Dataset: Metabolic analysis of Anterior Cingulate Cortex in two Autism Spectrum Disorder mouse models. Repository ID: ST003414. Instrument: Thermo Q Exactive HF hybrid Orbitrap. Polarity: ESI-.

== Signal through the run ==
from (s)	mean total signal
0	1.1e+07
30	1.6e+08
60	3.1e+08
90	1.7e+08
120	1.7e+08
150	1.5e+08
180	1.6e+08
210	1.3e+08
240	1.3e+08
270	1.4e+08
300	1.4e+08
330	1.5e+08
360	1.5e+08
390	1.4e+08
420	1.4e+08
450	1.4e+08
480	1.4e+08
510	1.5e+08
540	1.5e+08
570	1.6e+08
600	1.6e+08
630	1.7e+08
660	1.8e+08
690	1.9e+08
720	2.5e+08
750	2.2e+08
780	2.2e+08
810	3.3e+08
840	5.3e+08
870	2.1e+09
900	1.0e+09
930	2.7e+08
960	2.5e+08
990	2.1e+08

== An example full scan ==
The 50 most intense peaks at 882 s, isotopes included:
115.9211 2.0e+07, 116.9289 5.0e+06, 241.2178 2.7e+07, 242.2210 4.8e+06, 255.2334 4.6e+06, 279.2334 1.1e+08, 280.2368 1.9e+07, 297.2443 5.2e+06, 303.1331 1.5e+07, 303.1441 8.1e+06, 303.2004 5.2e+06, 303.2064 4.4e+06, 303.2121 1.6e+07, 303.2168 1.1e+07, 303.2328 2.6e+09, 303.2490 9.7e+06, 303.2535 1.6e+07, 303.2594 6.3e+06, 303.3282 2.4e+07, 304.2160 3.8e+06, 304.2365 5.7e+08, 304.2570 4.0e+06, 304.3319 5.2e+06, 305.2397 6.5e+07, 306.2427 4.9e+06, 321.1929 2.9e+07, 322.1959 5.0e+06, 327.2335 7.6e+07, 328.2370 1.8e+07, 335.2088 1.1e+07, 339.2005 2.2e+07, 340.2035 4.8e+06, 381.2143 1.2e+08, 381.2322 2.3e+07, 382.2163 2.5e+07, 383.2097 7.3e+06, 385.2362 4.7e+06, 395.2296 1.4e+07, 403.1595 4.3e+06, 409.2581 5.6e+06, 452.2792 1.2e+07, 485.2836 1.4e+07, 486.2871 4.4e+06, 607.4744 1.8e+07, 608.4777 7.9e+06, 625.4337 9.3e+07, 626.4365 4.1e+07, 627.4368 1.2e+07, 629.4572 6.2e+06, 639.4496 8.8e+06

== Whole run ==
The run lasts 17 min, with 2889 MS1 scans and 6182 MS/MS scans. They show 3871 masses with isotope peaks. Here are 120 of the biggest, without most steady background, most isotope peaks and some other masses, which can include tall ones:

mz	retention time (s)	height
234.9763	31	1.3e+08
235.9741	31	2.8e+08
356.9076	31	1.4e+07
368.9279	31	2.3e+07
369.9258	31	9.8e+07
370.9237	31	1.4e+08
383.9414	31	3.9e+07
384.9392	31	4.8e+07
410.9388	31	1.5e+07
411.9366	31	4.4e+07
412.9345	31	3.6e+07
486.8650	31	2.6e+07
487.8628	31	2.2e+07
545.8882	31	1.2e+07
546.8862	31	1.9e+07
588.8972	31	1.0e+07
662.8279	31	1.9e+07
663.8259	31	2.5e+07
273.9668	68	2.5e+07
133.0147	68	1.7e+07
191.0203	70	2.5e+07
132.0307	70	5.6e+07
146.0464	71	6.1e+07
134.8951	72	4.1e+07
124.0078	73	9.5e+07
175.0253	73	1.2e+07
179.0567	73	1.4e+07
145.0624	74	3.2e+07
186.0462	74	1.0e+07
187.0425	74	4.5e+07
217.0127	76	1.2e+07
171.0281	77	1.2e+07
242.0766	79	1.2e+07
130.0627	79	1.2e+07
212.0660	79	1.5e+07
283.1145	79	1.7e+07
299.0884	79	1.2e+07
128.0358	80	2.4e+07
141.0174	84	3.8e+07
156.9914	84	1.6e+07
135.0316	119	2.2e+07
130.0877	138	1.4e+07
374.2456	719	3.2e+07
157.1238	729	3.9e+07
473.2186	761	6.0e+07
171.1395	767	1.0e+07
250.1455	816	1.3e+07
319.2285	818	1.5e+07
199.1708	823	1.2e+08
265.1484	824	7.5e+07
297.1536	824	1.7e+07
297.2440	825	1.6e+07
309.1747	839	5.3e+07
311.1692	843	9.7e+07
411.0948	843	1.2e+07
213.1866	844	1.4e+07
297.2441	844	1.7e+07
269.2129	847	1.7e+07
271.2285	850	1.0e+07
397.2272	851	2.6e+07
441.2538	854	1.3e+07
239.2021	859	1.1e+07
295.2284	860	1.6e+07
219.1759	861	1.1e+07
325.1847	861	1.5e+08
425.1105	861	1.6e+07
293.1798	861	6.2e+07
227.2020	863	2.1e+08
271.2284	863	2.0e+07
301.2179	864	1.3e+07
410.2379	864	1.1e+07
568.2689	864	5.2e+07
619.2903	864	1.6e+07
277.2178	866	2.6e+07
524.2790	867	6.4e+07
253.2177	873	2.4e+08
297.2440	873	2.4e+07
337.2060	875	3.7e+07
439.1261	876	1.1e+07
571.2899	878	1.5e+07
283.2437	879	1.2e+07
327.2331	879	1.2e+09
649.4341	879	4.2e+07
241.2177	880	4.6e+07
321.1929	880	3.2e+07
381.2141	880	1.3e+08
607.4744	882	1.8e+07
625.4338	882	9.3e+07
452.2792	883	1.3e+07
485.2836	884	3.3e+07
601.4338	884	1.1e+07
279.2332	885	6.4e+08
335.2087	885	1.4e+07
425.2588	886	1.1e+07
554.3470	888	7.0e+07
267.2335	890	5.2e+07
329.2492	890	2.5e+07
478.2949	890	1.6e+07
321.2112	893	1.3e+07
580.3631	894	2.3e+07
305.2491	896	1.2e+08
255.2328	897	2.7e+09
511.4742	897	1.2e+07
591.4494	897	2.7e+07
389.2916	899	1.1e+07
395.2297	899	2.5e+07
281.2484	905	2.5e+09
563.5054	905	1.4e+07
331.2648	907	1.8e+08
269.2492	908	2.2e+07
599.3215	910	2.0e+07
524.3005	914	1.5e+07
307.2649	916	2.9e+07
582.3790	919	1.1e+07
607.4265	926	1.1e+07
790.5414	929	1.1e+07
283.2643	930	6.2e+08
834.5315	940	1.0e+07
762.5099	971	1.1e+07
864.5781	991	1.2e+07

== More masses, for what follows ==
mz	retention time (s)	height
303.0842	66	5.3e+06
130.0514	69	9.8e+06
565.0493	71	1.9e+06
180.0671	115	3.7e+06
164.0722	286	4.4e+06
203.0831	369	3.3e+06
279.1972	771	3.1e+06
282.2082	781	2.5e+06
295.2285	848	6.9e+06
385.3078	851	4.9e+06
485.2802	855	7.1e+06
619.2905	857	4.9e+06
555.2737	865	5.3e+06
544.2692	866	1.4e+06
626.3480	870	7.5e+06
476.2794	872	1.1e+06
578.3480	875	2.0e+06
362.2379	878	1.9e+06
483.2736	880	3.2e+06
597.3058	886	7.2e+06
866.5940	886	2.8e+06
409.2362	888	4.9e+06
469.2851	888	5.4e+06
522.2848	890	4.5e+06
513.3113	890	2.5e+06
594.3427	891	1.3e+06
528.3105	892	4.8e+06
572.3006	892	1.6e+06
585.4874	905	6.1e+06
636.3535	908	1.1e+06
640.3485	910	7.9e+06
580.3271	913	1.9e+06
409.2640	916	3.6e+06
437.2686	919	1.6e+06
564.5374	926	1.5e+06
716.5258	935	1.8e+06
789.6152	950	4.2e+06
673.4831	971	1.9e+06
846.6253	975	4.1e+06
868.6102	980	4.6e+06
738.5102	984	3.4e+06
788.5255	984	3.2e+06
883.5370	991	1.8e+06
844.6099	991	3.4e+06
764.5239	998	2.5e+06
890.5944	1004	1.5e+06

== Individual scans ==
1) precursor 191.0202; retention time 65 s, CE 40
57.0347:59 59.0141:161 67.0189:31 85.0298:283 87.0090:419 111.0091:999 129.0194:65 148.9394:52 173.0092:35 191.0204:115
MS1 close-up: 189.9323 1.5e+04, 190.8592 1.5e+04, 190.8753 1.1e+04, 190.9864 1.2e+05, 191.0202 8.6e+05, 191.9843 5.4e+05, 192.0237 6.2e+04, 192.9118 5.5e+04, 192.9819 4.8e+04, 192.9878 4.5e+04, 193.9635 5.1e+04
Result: Putatively Citric acid (C6H8O7, [M-H]-): O=C(O)CC(O)(CC(=O)O)C(=O)O. (Organic acids and derivatives > Carboxylic acids and derivatives).
Peak assignments: 57.0347 C3H5O-; 85.0298 C4H5O2-; 87.0090 C3H3O3-; 111.0091 C5H3O3- (CH4O4 lost); 129.0194 C5H5O4- (CH2O3 lost); 173.0092 C6H5O6- (H2O lost); 191.0204 precursor

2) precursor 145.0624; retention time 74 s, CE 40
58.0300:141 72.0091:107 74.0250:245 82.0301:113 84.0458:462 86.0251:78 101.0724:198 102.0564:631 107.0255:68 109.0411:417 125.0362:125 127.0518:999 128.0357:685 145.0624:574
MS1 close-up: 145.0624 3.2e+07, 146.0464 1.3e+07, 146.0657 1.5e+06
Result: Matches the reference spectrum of Glutamine. Formula C5H10N2O3, ion [M-H]-, structure O=C(O)C(N)CCC(N)=O. Belongs to Organic acids and derivatives > Carboxylic acids and derivatives.
Peak assignments: 58.0300 C2H4NO- (C3H5NO2 lost); 72.0091 C2H2NO2- (C3H7NO lost); 74.0250 C2H4NO2- glycinate; 82.0301 C4H4NO- (CH5NO2 lost); 84.0458 C4H6NO- (CH3NO2 lost); 86.0251 C3H4NO2- (C2H5NO lost); 101.0724 C4H9N2O- (CO2 lost); 102.0564 C4H8NO2- (HNCO lost); 109.0411 C5H5N2O- (2 H2O lost); 127.0518 C5H7N2O2- (H2O lost); 128.0357 C5H6NO3- (NH3 lost); 145.0624 precursor

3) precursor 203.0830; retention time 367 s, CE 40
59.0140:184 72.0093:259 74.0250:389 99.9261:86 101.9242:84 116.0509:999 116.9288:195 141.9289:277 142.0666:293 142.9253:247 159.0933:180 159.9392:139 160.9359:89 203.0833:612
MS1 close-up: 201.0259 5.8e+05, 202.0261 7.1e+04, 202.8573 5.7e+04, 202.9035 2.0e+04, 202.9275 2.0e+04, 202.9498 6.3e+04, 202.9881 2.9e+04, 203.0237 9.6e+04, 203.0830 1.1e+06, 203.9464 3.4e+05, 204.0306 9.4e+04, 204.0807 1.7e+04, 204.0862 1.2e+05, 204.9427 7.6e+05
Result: [M-H]- of C11H12N2O2, probably Tryptophan, NC(Cc1c[nH]c2ccccc12)C(=O)O. Likely class: Indoles and derivatives.
Peak assignments: 59.0140 C2H3O2- acetate or sugar cross-ring ion; 72.0093 C2H2NO2-; 74.0250 C2H4NO2- glycinate; 116.0509 C8H6N- (*c1c[nH]c2ccccc12); 142.0666 C10H8N- (CH3NO2 lost); 159.0933 C10H11N2- (CO2 lost); 203.0833 precursor
Possible structures for C11H12N2O2 [M-H]- (probability): Tryptophan, NC(Cc1c[nH]c2ccccc12)C(=O)O 83%; 3-amino-3-(1H-indol-3-yl)propanoic acid, NC(CC(=O)O)c1c[nH]c2ccccc12 3%; not listed 14%

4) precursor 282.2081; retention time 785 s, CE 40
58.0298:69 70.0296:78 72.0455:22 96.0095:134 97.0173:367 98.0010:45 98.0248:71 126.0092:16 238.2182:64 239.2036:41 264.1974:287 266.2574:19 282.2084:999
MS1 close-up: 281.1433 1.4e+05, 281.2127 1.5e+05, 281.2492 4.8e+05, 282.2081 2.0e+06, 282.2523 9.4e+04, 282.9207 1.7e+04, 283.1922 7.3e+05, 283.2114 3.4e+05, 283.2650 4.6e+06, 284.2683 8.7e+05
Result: A weak lead: FA 16:2;O2 amide, C16H29NO3, [M-H]-.
Peak assignments: 58.0298 C2H4NO-; 70.0296 C3H4NO-; 72.0455 C3H6NO-; 96.0095 C4H2NO2-; 97.0173 C4H3NO2-•; 98.0010 C4H2O3-•; 98.0248 C4H4NO2-; 238.2182 C15H28NO- (CO2 lost); 264.1974 C16H26NO2- (H2O lost); 282.2084 precursor

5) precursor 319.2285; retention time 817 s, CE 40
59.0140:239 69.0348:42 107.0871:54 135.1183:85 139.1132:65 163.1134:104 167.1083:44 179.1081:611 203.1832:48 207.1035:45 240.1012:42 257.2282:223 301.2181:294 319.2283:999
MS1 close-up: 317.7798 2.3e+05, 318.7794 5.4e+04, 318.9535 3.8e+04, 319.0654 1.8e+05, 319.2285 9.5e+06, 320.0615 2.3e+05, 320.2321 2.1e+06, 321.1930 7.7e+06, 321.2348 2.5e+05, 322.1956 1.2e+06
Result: [M-H]- of FA 20:4;O, C20H32O3; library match, given at the level the spectrum supports. (fatty acid).
Peak assignments: 59.0140 C2H3O2-; 69.0348 C4H5O-; 107.0871 C8H11-; 135.1183 C10H15-; 139.1132 C9H15O-; 163.1134 C11H15O-; 179.1081 C11H15O2-; 207.1035 C12H15O3-; 257.2282 C19H29- (CH2O3 lost); 301.2181 C20H29O2- (H2O lost); 319.2283 precursor

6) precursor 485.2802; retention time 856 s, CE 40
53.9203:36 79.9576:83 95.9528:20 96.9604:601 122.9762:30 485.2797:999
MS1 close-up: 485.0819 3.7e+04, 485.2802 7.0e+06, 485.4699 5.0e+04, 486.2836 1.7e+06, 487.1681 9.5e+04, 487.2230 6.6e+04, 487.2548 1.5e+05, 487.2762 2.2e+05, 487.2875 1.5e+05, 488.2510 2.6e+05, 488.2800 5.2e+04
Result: [M-H]- of C22H46O9S; a weak lead is C12-alkyl-5-ethoxy-sulfate, CCCCCCCCCCCCOCCOCCOCCOCCOCCOS(=O)(=O)O or something close to it. Likely class: Organic sulfuric acids and derivatives.
Peak assignments: 96.9604 HO4S-; 122.9762 C2H3O4S-; 485.2797 precursor

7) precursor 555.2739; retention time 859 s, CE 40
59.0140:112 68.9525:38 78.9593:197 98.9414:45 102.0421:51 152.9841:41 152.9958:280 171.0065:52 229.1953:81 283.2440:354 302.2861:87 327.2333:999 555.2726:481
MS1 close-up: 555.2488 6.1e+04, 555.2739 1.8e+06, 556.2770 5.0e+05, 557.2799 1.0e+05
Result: Tentative: LPG 22:6 (C28H45O9P, [M-H]-). Belongs to lysophosphatidylglycerol.
Peak assignments: 78.9593 O3P-; 152.9958 C3H6O5P-; 171.0065 C3H8O6P-; 283.2440 C21H31-; 327.2333 C22H31O2-; 555.2726 precursor

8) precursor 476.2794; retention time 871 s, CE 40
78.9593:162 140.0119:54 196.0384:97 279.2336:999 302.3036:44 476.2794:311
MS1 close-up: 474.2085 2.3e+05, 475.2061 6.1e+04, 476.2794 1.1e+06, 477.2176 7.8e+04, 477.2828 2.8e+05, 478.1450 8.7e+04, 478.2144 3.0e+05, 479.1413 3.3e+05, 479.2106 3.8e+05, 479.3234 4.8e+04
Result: Fragments are those of a lysophosphatidylethanolamine. Mass fits LPE 18:2, C23H44NO7P, as [M-H]-.
Peak assignments: 78.9593 O3P-; 140.0119 C2H7NO4P-; 196.0384 C5H11NO5P-; 279.2336 C18H31O2-; 476.2794 precursor

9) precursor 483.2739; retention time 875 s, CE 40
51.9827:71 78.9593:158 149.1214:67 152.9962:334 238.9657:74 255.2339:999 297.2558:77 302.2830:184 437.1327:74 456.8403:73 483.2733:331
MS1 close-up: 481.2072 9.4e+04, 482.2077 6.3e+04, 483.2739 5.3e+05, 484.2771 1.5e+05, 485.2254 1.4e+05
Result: Likely the lipid LPG 16:0 (C22H45O9P, [M-H]-).
Peak assignments: 78.9593 O3P-; 152.9962 C3H6O5P-; 255.2339 C16H31O2-; 483.2733 precursor

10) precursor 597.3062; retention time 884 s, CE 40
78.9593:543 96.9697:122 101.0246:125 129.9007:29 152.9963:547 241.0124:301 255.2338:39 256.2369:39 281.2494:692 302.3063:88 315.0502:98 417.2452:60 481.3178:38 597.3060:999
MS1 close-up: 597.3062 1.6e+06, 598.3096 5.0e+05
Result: LPI 18:1, C27H51O12P, [M-H]-; lysophosphatidylinositol by its class-specific fragments.
Peak assignments: 78.9593 O3P-; 96.9697 H2O4P-; 101.0246 C4H5O3-; 152.9963 C3H6O5P-; 241.0124 C6H10O8P-; 255.2338 C16H31O2-; 281.2494 C18H33O2-; 315.0502 C9H16O10P-; 597.3060 precursor

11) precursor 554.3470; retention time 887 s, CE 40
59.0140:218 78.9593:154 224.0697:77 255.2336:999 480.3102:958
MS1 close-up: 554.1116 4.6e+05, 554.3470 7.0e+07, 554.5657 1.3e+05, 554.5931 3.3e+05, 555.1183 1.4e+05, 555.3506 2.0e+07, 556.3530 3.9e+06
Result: Likely the lipid LPC 16:0 (C24H50NO7P, [M+CH3COO]-).
Peak assignments: 59.0140 C2H3O2-; 78.9593 O3P-; 224.0697 C7H15NO5P-; 255.2336 C16H31O2-; 480.3102 C23H47NO7P- (C3H6O2 lost)

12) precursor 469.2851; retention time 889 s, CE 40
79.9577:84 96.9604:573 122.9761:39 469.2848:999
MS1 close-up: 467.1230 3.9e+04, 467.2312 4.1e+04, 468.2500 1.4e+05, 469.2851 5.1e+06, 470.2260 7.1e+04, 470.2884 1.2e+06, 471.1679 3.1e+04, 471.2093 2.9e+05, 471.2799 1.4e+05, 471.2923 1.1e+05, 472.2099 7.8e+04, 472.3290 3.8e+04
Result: [M-H]- of C22H46O8S; a weak lead is CCCCCCCCCCCCCCOCCOCCOCCOCCOS(=O)(=O)O or something close to it. Likely class: Organic sulfuric acids and derivatives.
Peak assignments: 96.9604 HO4S-; 122.9761 C2H3O4S-; 469.2848 precursor

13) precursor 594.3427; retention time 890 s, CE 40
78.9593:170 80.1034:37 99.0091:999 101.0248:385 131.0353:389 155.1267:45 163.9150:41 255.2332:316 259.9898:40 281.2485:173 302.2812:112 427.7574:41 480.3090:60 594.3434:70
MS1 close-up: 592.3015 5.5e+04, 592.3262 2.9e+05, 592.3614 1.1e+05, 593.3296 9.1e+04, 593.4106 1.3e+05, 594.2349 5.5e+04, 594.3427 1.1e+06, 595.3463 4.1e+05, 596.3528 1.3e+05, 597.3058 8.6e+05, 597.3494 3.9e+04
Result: Likely the lipid PC 20:1;O2 (C28H54NO10P, [M-H]-).
Peak assignments: 78.9593 O3P-; 99.0091 C4H3O3-; 101.0248 C4H5O3-; 131.0353 C5H7O4-; 255.2332 C16H31O2-; 281.2485 C18H33O2-; 594.3434 precursor

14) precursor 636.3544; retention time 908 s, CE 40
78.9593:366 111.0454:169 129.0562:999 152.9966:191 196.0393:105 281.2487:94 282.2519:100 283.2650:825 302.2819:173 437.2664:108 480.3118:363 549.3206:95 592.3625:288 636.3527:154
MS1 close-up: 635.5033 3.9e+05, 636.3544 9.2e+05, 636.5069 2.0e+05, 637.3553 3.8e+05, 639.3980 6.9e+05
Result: A weak lead: PS 24:1;O, C30H56NO11P, [M-H]-. This scan alone may not settle the call.
Peak assignments: 78.9593 O3P-; 111.0454 C6H7O2-; 129.0562 C6H9O3-; 152.9966 C3H6O5P-; 196.0393 C5H11NO5P-; 281.2487 C18H33O2-; 283.2650 C18H35O2-; 480.3118 C23H47NO7P-; 549.3206 C27H50O9P- (C3H5NO2 lost); 592.3625 C29H55NO9P- (CO2 lost); 636.3527 precursor

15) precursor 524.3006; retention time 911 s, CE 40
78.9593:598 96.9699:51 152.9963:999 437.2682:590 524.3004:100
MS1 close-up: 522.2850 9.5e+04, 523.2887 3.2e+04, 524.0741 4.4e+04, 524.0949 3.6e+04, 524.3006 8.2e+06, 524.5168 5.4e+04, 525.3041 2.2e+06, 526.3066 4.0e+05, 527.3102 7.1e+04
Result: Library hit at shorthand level: LPS 18:0 | C24H48NO9P | [M-H]-. Class: lysophosphatidylserine.
Peak assignments: 78.9593 O3P-; 152.9963 C3H6O5P-; 437.2682 C21H42O7P- (C3H5NO2 lost); 524.3004 precursor

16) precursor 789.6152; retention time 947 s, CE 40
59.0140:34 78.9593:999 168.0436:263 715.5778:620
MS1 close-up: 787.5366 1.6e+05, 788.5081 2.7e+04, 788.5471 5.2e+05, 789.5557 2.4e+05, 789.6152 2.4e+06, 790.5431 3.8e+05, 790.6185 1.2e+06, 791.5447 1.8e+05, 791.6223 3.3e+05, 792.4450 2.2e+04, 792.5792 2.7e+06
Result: Lipid SM 36:1;O2 (C41H83N2O6P, [M+CH3COO]-); chains and positions are not fixed.
Peak assignments: 78.9593 O3P-; 168.0436 C4H11NO4P-; 715.5778 C40H80N2O6P- (C3H6O2 lost)

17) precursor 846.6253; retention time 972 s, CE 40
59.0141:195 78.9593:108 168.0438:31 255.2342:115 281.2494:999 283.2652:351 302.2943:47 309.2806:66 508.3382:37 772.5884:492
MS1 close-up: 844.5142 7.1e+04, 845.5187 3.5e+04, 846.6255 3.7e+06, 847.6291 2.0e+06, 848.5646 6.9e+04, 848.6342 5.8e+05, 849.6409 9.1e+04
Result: phosphatidylcholine; PC 18:0_18:1; C44H86NO8P; [M+CH3COO]-.
Peak assignments: 59.0141 C2H3O2-; 78.9593 O3P-; 255.2342 C16H31O2-; 281.2494 C18H33O2-; 283.2652 C18H35O2-; 309.2806 C20H37O2-; 772.5884 C43H83NO8P- (C3H6O2 lost)

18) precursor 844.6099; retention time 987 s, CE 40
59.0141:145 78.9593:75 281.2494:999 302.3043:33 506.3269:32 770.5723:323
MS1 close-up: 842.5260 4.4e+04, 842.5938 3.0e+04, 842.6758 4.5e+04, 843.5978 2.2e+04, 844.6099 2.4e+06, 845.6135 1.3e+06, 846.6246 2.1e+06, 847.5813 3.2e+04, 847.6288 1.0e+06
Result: Lipid: PC 18:1_18:1 (C44H84NO8P, [M+CH3COO]-).
Peak assignments: 59.0141 C2H3O2-; 78.9593 O3P-; 281.2494 C18H33O2-; 770.5723 C43H81NO8P- (C3H6O2 lost)

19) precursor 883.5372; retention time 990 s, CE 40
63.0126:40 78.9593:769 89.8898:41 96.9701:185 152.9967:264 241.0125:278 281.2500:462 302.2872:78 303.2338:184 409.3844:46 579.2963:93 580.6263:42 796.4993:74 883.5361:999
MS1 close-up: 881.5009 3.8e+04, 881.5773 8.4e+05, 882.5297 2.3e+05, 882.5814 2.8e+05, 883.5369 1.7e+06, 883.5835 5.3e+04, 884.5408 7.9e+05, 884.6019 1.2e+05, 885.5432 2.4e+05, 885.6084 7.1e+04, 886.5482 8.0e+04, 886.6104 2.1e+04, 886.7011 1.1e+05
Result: Level 3: PI 18:1_20:4 | C47H81O13P | [M-H]-. Chain lengths come from the fragments; sn-positions and double-bond positions are open.
Peak assignments: 78.9593 O3P-; 96.9701 H2O4P-; 152.9967 C3H6O5P-; 241.0125 C6H10O8P-; 281.2500 C18H33O2-; 303.2338 C20H31O2-; 409.3844 C30H49-; 579.2963 C27H48O11P-; 883.5361 precursor

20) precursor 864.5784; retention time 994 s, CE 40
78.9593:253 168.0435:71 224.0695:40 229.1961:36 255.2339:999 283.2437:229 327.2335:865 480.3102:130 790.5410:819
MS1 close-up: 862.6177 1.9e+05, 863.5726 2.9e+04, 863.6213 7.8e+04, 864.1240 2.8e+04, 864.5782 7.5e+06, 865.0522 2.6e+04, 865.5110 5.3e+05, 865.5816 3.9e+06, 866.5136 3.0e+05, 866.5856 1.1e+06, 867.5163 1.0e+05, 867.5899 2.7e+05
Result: PC 16:0_22:6, C46H80NO8P, [M+CH3COO]-; phosphatidylcholine by its class-specific fragments. Chain lengths come from the fragments; sn-positions and double-bond positions are open.
Peak assignments: 78.9593 O3P-; 168.0435 C4H11NO4P-; 255.2339 C16H31O2-; 283.2437 C21H31-; 327.2335 C22H31O2-; 480.3102 C23H47NO7P-; 790.5410 C45H77NO8P- (C3H6O2 lost)

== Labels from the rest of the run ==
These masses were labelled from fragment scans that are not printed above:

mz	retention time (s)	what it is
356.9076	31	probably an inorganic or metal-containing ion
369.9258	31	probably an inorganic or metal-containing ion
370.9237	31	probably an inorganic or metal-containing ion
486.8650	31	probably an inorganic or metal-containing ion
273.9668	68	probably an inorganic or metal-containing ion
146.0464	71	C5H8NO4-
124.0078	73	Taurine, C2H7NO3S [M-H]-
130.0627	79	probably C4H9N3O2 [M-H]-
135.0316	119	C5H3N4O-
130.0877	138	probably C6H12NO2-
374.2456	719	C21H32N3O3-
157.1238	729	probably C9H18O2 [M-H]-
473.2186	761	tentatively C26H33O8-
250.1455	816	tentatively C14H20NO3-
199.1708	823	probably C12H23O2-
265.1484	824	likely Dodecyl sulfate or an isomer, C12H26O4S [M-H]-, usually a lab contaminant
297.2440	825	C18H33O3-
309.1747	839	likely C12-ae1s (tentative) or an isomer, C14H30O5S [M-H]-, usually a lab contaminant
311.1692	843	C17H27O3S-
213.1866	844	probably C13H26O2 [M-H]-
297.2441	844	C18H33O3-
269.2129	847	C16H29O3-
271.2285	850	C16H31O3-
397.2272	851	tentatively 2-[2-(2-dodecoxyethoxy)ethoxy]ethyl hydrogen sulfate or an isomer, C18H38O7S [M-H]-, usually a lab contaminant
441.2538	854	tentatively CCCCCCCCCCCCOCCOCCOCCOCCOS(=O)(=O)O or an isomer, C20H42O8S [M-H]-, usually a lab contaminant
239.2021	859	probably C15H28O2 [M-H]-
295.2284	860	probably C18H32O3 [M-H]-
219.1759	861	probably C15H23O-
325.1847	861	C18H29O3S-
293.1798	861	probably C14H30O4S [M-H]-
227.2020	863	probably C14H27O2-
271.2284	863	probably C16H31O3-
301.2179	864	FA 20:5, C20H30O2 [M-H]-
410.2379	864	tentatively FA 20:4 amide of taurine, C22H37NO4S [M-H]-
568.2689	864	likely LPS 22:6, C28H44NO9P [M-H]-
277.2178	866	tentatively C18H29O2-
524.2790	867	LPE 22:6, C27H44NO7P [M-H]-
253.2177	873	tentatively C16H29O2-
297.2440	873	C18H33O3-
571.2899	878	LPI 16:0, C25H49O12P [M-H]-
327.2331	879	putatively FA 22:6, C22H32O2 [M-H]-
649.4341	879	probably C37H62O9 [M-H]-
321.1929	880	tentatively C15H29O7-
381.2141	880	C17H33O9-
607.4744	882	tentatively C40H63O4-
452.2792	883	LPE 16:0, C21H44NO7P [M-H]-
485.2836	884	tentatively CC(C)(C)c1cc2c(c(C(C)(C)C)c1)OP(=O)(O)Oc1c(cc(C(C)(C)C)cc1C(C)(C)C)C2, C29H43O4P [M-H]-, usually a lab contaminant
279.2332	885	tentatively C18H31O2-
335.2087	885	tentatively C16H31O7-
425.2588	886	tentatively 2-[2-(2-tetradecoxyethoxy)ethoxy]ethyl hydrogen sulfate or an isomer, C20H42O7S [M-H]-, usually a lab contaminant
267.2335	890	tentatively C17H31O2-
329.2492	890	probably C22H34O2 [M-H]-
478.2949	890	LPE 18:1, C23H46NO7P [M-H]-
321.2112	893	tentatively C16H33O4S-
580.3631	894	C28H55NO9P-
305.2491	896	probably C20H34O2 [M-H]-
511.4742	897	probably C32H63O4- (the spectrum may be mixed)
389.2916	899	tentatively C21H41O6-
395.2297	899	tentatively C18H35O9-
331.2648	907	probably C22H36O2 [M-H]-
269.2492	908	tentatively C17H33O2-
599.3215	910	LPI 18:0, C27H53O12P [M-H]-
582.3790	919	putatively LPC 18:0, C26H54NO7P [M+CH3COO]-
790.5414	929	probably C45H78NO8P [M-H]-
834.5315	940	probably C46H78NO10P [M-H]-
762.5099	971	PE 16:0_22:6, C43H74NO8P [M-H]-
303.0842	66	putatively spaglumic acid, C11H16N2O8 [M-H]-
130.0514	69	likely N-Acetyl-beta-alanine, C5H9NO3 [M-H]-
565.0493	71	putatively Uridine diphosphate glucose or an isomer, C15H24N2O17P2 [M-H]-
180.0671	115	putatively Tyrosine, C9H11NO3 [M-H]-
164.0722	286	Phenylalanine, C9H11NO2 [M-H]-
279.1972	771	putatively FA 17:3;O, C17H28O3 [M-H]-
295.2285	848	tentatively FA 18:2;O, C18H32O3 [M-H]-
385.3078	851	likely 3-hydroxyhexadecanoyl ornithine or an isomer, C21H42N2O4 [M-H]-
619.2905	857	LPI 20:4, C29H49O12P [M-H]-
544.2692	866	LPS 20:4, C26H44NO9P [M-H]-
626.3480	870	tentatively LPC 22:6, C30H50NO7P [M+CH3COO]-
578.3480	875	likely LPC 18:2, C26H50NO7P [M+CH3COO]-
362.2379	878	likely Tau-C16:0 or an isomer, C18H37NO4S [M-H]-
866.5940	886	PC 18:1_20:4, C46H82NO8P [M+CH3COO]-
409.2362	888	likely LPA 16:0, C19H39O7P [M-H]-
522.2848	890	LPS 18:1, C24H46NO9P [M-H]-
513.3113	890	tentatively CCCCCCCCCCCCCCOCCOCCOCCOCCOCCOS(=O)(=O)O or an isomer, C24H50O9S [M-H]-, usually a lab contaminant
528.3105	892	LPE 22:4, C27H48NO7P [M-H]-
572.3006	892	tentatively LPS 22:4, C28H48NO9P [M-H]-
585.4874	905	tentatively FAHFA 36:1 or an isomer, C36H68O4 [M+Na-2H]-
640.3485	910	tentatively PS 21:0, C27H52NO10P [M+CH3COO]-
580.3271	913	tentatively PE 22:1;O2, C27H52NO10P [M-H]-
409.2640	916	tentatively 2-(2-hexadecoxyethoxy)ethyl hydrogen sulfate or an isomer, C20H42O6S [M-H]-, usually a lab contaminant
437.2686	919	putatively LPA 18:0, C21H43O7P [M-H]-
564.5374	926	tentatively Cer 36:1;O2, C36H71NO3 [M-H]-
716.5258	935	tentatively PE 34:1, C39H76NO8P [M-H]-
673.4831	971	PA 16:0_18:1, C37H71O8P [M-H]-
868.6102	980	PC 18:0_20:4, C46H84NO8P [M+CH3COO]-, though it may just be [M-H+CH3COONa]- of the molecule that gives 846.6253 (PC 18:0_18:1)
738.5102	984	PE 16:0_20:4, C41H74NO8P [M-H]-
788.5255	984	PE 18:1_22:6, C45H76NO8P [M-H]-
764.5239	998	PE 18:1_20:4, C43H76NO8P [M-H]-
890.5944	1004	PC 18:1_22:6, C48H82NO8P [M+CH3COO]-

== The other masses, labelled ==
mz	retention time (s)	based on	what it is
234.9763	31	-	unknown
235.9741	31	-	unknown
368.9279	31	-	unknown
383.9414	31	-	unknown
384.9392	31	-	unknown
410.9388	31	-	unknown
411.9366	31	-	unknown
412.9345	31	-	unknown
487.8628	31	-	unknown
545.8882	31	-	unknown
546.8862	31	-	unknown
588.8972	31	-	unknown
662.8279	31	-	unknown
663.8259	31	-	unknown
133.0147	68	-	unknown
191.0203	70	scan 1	putatively Citric acid, C6H8O7 [M-H]-
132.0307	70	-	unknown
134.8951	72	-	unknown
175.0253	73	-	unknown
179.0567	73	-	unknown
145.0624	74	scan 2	putatively Glutamine, C5H10N2O3 [M-H]-
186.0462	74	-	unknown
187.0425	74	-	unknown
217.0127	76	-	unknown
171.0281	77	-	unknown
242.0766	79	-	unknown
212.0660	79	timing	probably [M-H+CH3COONa]- of the molecule that gives 130.0627 (C4H9N3O2)
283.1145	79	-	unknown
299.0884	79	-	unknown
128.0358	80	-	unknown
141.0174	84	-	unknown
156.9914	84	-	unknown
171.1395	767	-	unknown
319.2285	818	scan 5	putatively FA 20:4;O, C20H32O3 [M-H]-
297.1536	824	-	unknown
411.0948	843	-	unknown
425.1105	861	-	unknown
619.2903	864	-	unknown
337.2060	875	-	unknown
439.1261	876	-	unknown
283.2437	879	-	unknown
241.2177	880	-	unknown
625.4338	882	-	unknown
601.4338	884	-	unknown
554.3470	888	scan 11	likely LPC 16:0, C24H50NO7P [M+CH3COO]-
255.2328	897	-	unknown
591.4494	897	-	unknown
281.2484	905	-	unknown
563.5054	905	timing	probably [M-H]- of the molecule that gives 585.4874 (tentatively FAHFA 36:1 or an isomer)
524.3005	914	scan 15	putatively LPS 18:0, C24H48NO9P [M-H]-
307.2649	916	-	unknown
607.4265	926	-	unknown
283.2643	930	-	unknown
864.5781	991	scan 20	PC 16:0_22:6, C46H80NO8P [M+CH3COO]-
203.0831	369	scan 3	likely Tryptophan, C11H12N2O2 [M-H]-
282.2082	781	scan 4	tentatively FA 16:2;O2 amide, C16H29NO3 [M-H]-
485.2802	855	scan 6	tentatively C12-alkyl-5-ethoxy-sulfate or an isomer, C22H46O9S [M-H]-, usually a lab contaminant
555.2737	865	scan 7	tentatively LPG 22:6 or an isomer, C28H45O9P [M-H]-
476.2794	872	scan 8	LPE 18:2, C23H44NO7P [M-H]-
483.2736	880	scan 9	likely LPG 16:0, C22H45O9P [M-H]-
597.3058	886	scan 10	LPI 18:1, C27H51O12P [M-H]-
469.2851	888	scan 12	tentatively CCCCCCCCCCCCCCOCCOCCOCCOCCOS(=O)(=O)O or an isomer, C22H46O8S [M-H]-, usually a lab contaminant
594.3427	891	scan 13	likely PC 20:1;O2, C28H54NO10P [M-H]-
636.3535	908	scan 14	tentatively PS 24:1;O, C30H56NO11P [M-H]-
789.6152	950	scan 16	SM 36:1;O2, C41H83N2O6P [M+CH3COO]-
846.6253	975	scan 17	PC 18:0_18:1, C44H86NO8P [M+CH3COO]-
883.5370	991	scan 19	PI 18:1_20:4, C47H81O13P [M-H]-
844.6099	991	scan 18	PC 18:1_18:1, C44H84NO8P [M+CH3COO]-

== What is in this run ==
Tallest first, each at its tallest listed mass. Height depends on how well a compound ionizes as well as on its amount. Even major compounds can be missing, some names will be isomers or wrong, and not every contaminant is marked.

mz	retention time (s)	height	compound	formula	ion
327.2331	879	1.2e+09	putatively FA 22:6	C22H32O2	[M-H]-
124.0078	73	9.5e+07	Taurine	C2H7NO3S	[M-H]-
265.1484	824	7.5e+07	likely Dodecyl sulfate or an isomer, usually a lab contaminant	C12H26O4S	[M-H]-
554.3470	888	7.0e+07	likely LPC 16:0	C24H50NO7P	[M+CH3COO]-
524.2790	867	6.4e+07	LPE 22:6	C27H44NO7P	[M-H]-
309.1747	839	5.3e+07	likely C12-ae1s (tentative) or an isomer, usually a lab contaminant	C14H30O5S	[M-H]-
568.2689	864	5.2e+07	likely LPS 22:6	C28H44NO9P	[M-H]-
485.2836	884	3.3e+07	tentatively CC(C)(C)c1cc2c(c(C(C)(C)C)c1)OP(=O)(O)Oc1c(cc(C(C)(C)C)cc1C(C)(C)C)C2, usually a lab contaminant	C29H43O4P	[M-H]-
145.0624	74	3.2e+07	putatively Glutamine	C5H10N2O3	[M-H]-
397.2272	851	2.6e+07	tentatively 2-[2-(2-dodecoxyethoxy)ethoxy]ethyl hydrogen sulfate or an isomer, usually a lab contaminant	C18H38O7S	[M-H]-
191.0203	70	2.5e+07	putatively Citric acid	C6H8O7	[M-H]-
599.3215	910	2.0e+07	LPI 18:0	C27H53O12P	[M-H]-
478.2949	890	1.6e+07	LPE 18:1	C23H46NO7P	[M-H]-
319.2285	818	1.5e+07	putatively FA 20:4;O	C20H32O3	[M-H]-
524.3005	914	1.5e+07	putatively LPS 18:0	C24H48NO9P	[M-H]-
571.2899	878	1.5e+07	LPI 16:0	C25H49O12P	[M-H]-
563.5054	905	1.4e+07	tentatively FAHFA 36:1 or an isomer	C36H68O4	probably [M-H]-
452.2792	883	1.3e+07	LPE 16:0	C21H44NO7P	[M-H]-
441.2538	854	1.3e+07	tentatively CCCCCCCCCCCCOCCOCCOCCOCCOS(=O)(=O)O or an isomer, usually a lab contaminant	C20H42O8S	[M-H]-
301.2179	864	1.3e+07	FA 20:5	C20H30O2	[M-H]-
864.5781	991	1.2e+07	PC 16:0_22:6	C46H80NO8P	[M+CH3COO]-
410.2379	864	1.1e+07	tentatively FA 20:4 amide of taurine	C22H37NO4S	[M-H]-
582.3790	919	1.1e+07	putatively LPC 18:0	C26H54NO7P	[M+CH3COO]-
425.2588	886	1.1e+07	tentatively 2-[2-(2-tetradecoxyethoxy)ethoxy]ethyl hydrogen sulfate or an isomer, usually a lab contaminant	C20H42O7S	[M-H]-
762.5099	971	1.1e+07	PE 16:0_22:6	C43H74NO8P	[M-H]-
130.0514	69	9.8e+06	likely N-Acetyl-beta-alanine	C5H9NO3	[M-H]-
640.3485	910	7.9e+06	tentatively PS 21:0	C27H52NO10P	[M+CH3COO]-
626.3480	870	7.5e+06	tentatively LPC 22:6	C30H50NO7P	[M+CH3COO]-
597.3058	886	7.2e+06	LPI 18:1	C27H51O12P	[M-H]-
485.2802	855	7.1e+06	tentatively C12-alkyl-5-ethoxy-sulfate or an isomer, usually a lab contaminant	C22H46O9S	[M-H]-
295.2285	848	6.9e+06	tentatively FA 18:2;O	C18H32O3	[M-H]-
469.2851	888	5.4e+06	tentatively CCCCCCCCCCCCCCOCCOCCOCCOCCOS(=O)(=O)O or an isomer, usually a lab contaminant	C22H46O8S	[M-H]-
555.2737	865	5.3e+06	tentatively LPG 22:6 or an isomer	C28H45O9P	[M-H]-
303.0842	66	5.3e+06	putatively spaglumic acid	C11H16N2O8	[M-H]-
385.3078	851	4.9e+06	likely 3-hydroxyhexadecanoyl ornithine or an isomer	C21H42N2O4	[M-H]-
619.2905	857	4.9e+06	LPI 20:4	C29H49O12P	[M-H]-
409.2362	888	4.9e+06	likely LPA 16:0	C19H39O7P	[M-H]-
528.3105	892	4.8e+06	LPE 22:4	C27H48NO7P	[M-H]-
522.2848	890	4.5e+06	LPS 18:1	C24H46NO9P	[M-H]-
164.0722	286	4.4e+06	Phenylalanine	C9H11NO2	[M-H]-
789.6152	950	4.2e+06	SM 36:1;O2	C41H83N2O6P	[M+CH3COO]-
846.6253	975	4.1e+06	PC 18:0_18:1	C44H86NO8P	[M+CH3COO]-
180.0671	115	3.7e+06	putatively Tyrosine	C9H11NO3	[M-H]-
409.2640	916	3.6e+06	tentatively 2-(2-hexadecoxyethoxy)ethyl hydrogen sulfate or an isomer, usually a lab contaminant	C20H42O6S	[M-H]-
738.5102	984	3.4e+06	PE 16:0_20:4	C41H74NO8P	[M-H]-
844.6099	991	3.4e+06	PC 18:1_18:1	C44H84NO8P	[M+CH3COO]-
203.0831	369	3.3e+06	likely Tryptophan	C11H12N2O2	[M-H]-
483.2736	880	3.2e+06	likely LPG 16:0	C22H45O9P	[M-H]-
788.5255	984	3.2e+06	PE 18:1_22:6	C45H76NO8P	[M-H]-
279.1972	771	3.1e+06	putatively FA 17:3;O	C17H28O3	[M-H]-
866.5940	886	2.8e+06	PC 18:1_20:4	C46H82NO8P	[M+CH3COO]-
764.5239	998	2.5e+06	PE 18:1_20:4	C43H76NO8P	[M-H]-
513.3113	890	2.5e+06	tentatively CCCCCCCCCCCCCCOCCOCCOCCOCCOCCOS(=O)(=O)O or an isomer, usually a lab contaminant	C24H50O9S	[M-H]-
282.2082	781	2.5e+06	tentatively FA 16:2;O2 amide	C16H29NO3	[M-H]-
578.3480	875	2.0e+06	likely LPC 18:2	C26H50NO7P	[M+CH3COO]-
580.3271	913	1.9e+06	tentatively PE 22:1;O2	C27H52NO10P	[M-H]-
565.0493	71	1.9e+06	putatively Uridine diphosphate glucose or an isomer	C15H24N2O17P2	[M-H]-
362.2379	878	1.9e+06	likely Tau-C16:0 or an isomer	C18H37NO4S	[M-H]-
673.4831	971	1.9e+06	PA 16:0_18:1	C37H71O8P	[M-H]-
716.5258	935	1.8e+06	tentatively PE 34:1	C39H76NO8P	[M-H]-
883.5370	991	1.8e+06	PI 18:1_20:4	C47H81O13P	[M-H]-
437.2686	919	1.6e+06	putatively LPA 18:0	C21H43O7P	[M-H]-
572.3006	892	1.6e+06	tentatively LPS 22:4	C28H48NO9P	[M-H]-
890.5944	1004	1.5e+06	PC 18:1_22:6	C48H82NO8P	[M+CH3COO]-
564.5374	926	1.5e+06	tentatively Cer 36:1;O2	C36H71NO3	[M-H]-
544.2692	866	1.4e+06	LPS 20:4	C26H44NO9P	[M-H]-
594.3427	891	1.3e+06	likely PC 20:1;O2	C28H54NO10P	[M-H]-
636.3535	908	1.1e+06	tentatively PS 24:1;O	C30H56NO11P	[M-H]-
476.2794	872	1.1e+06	LPE 18:2	C23H44NO7P	[M-H]-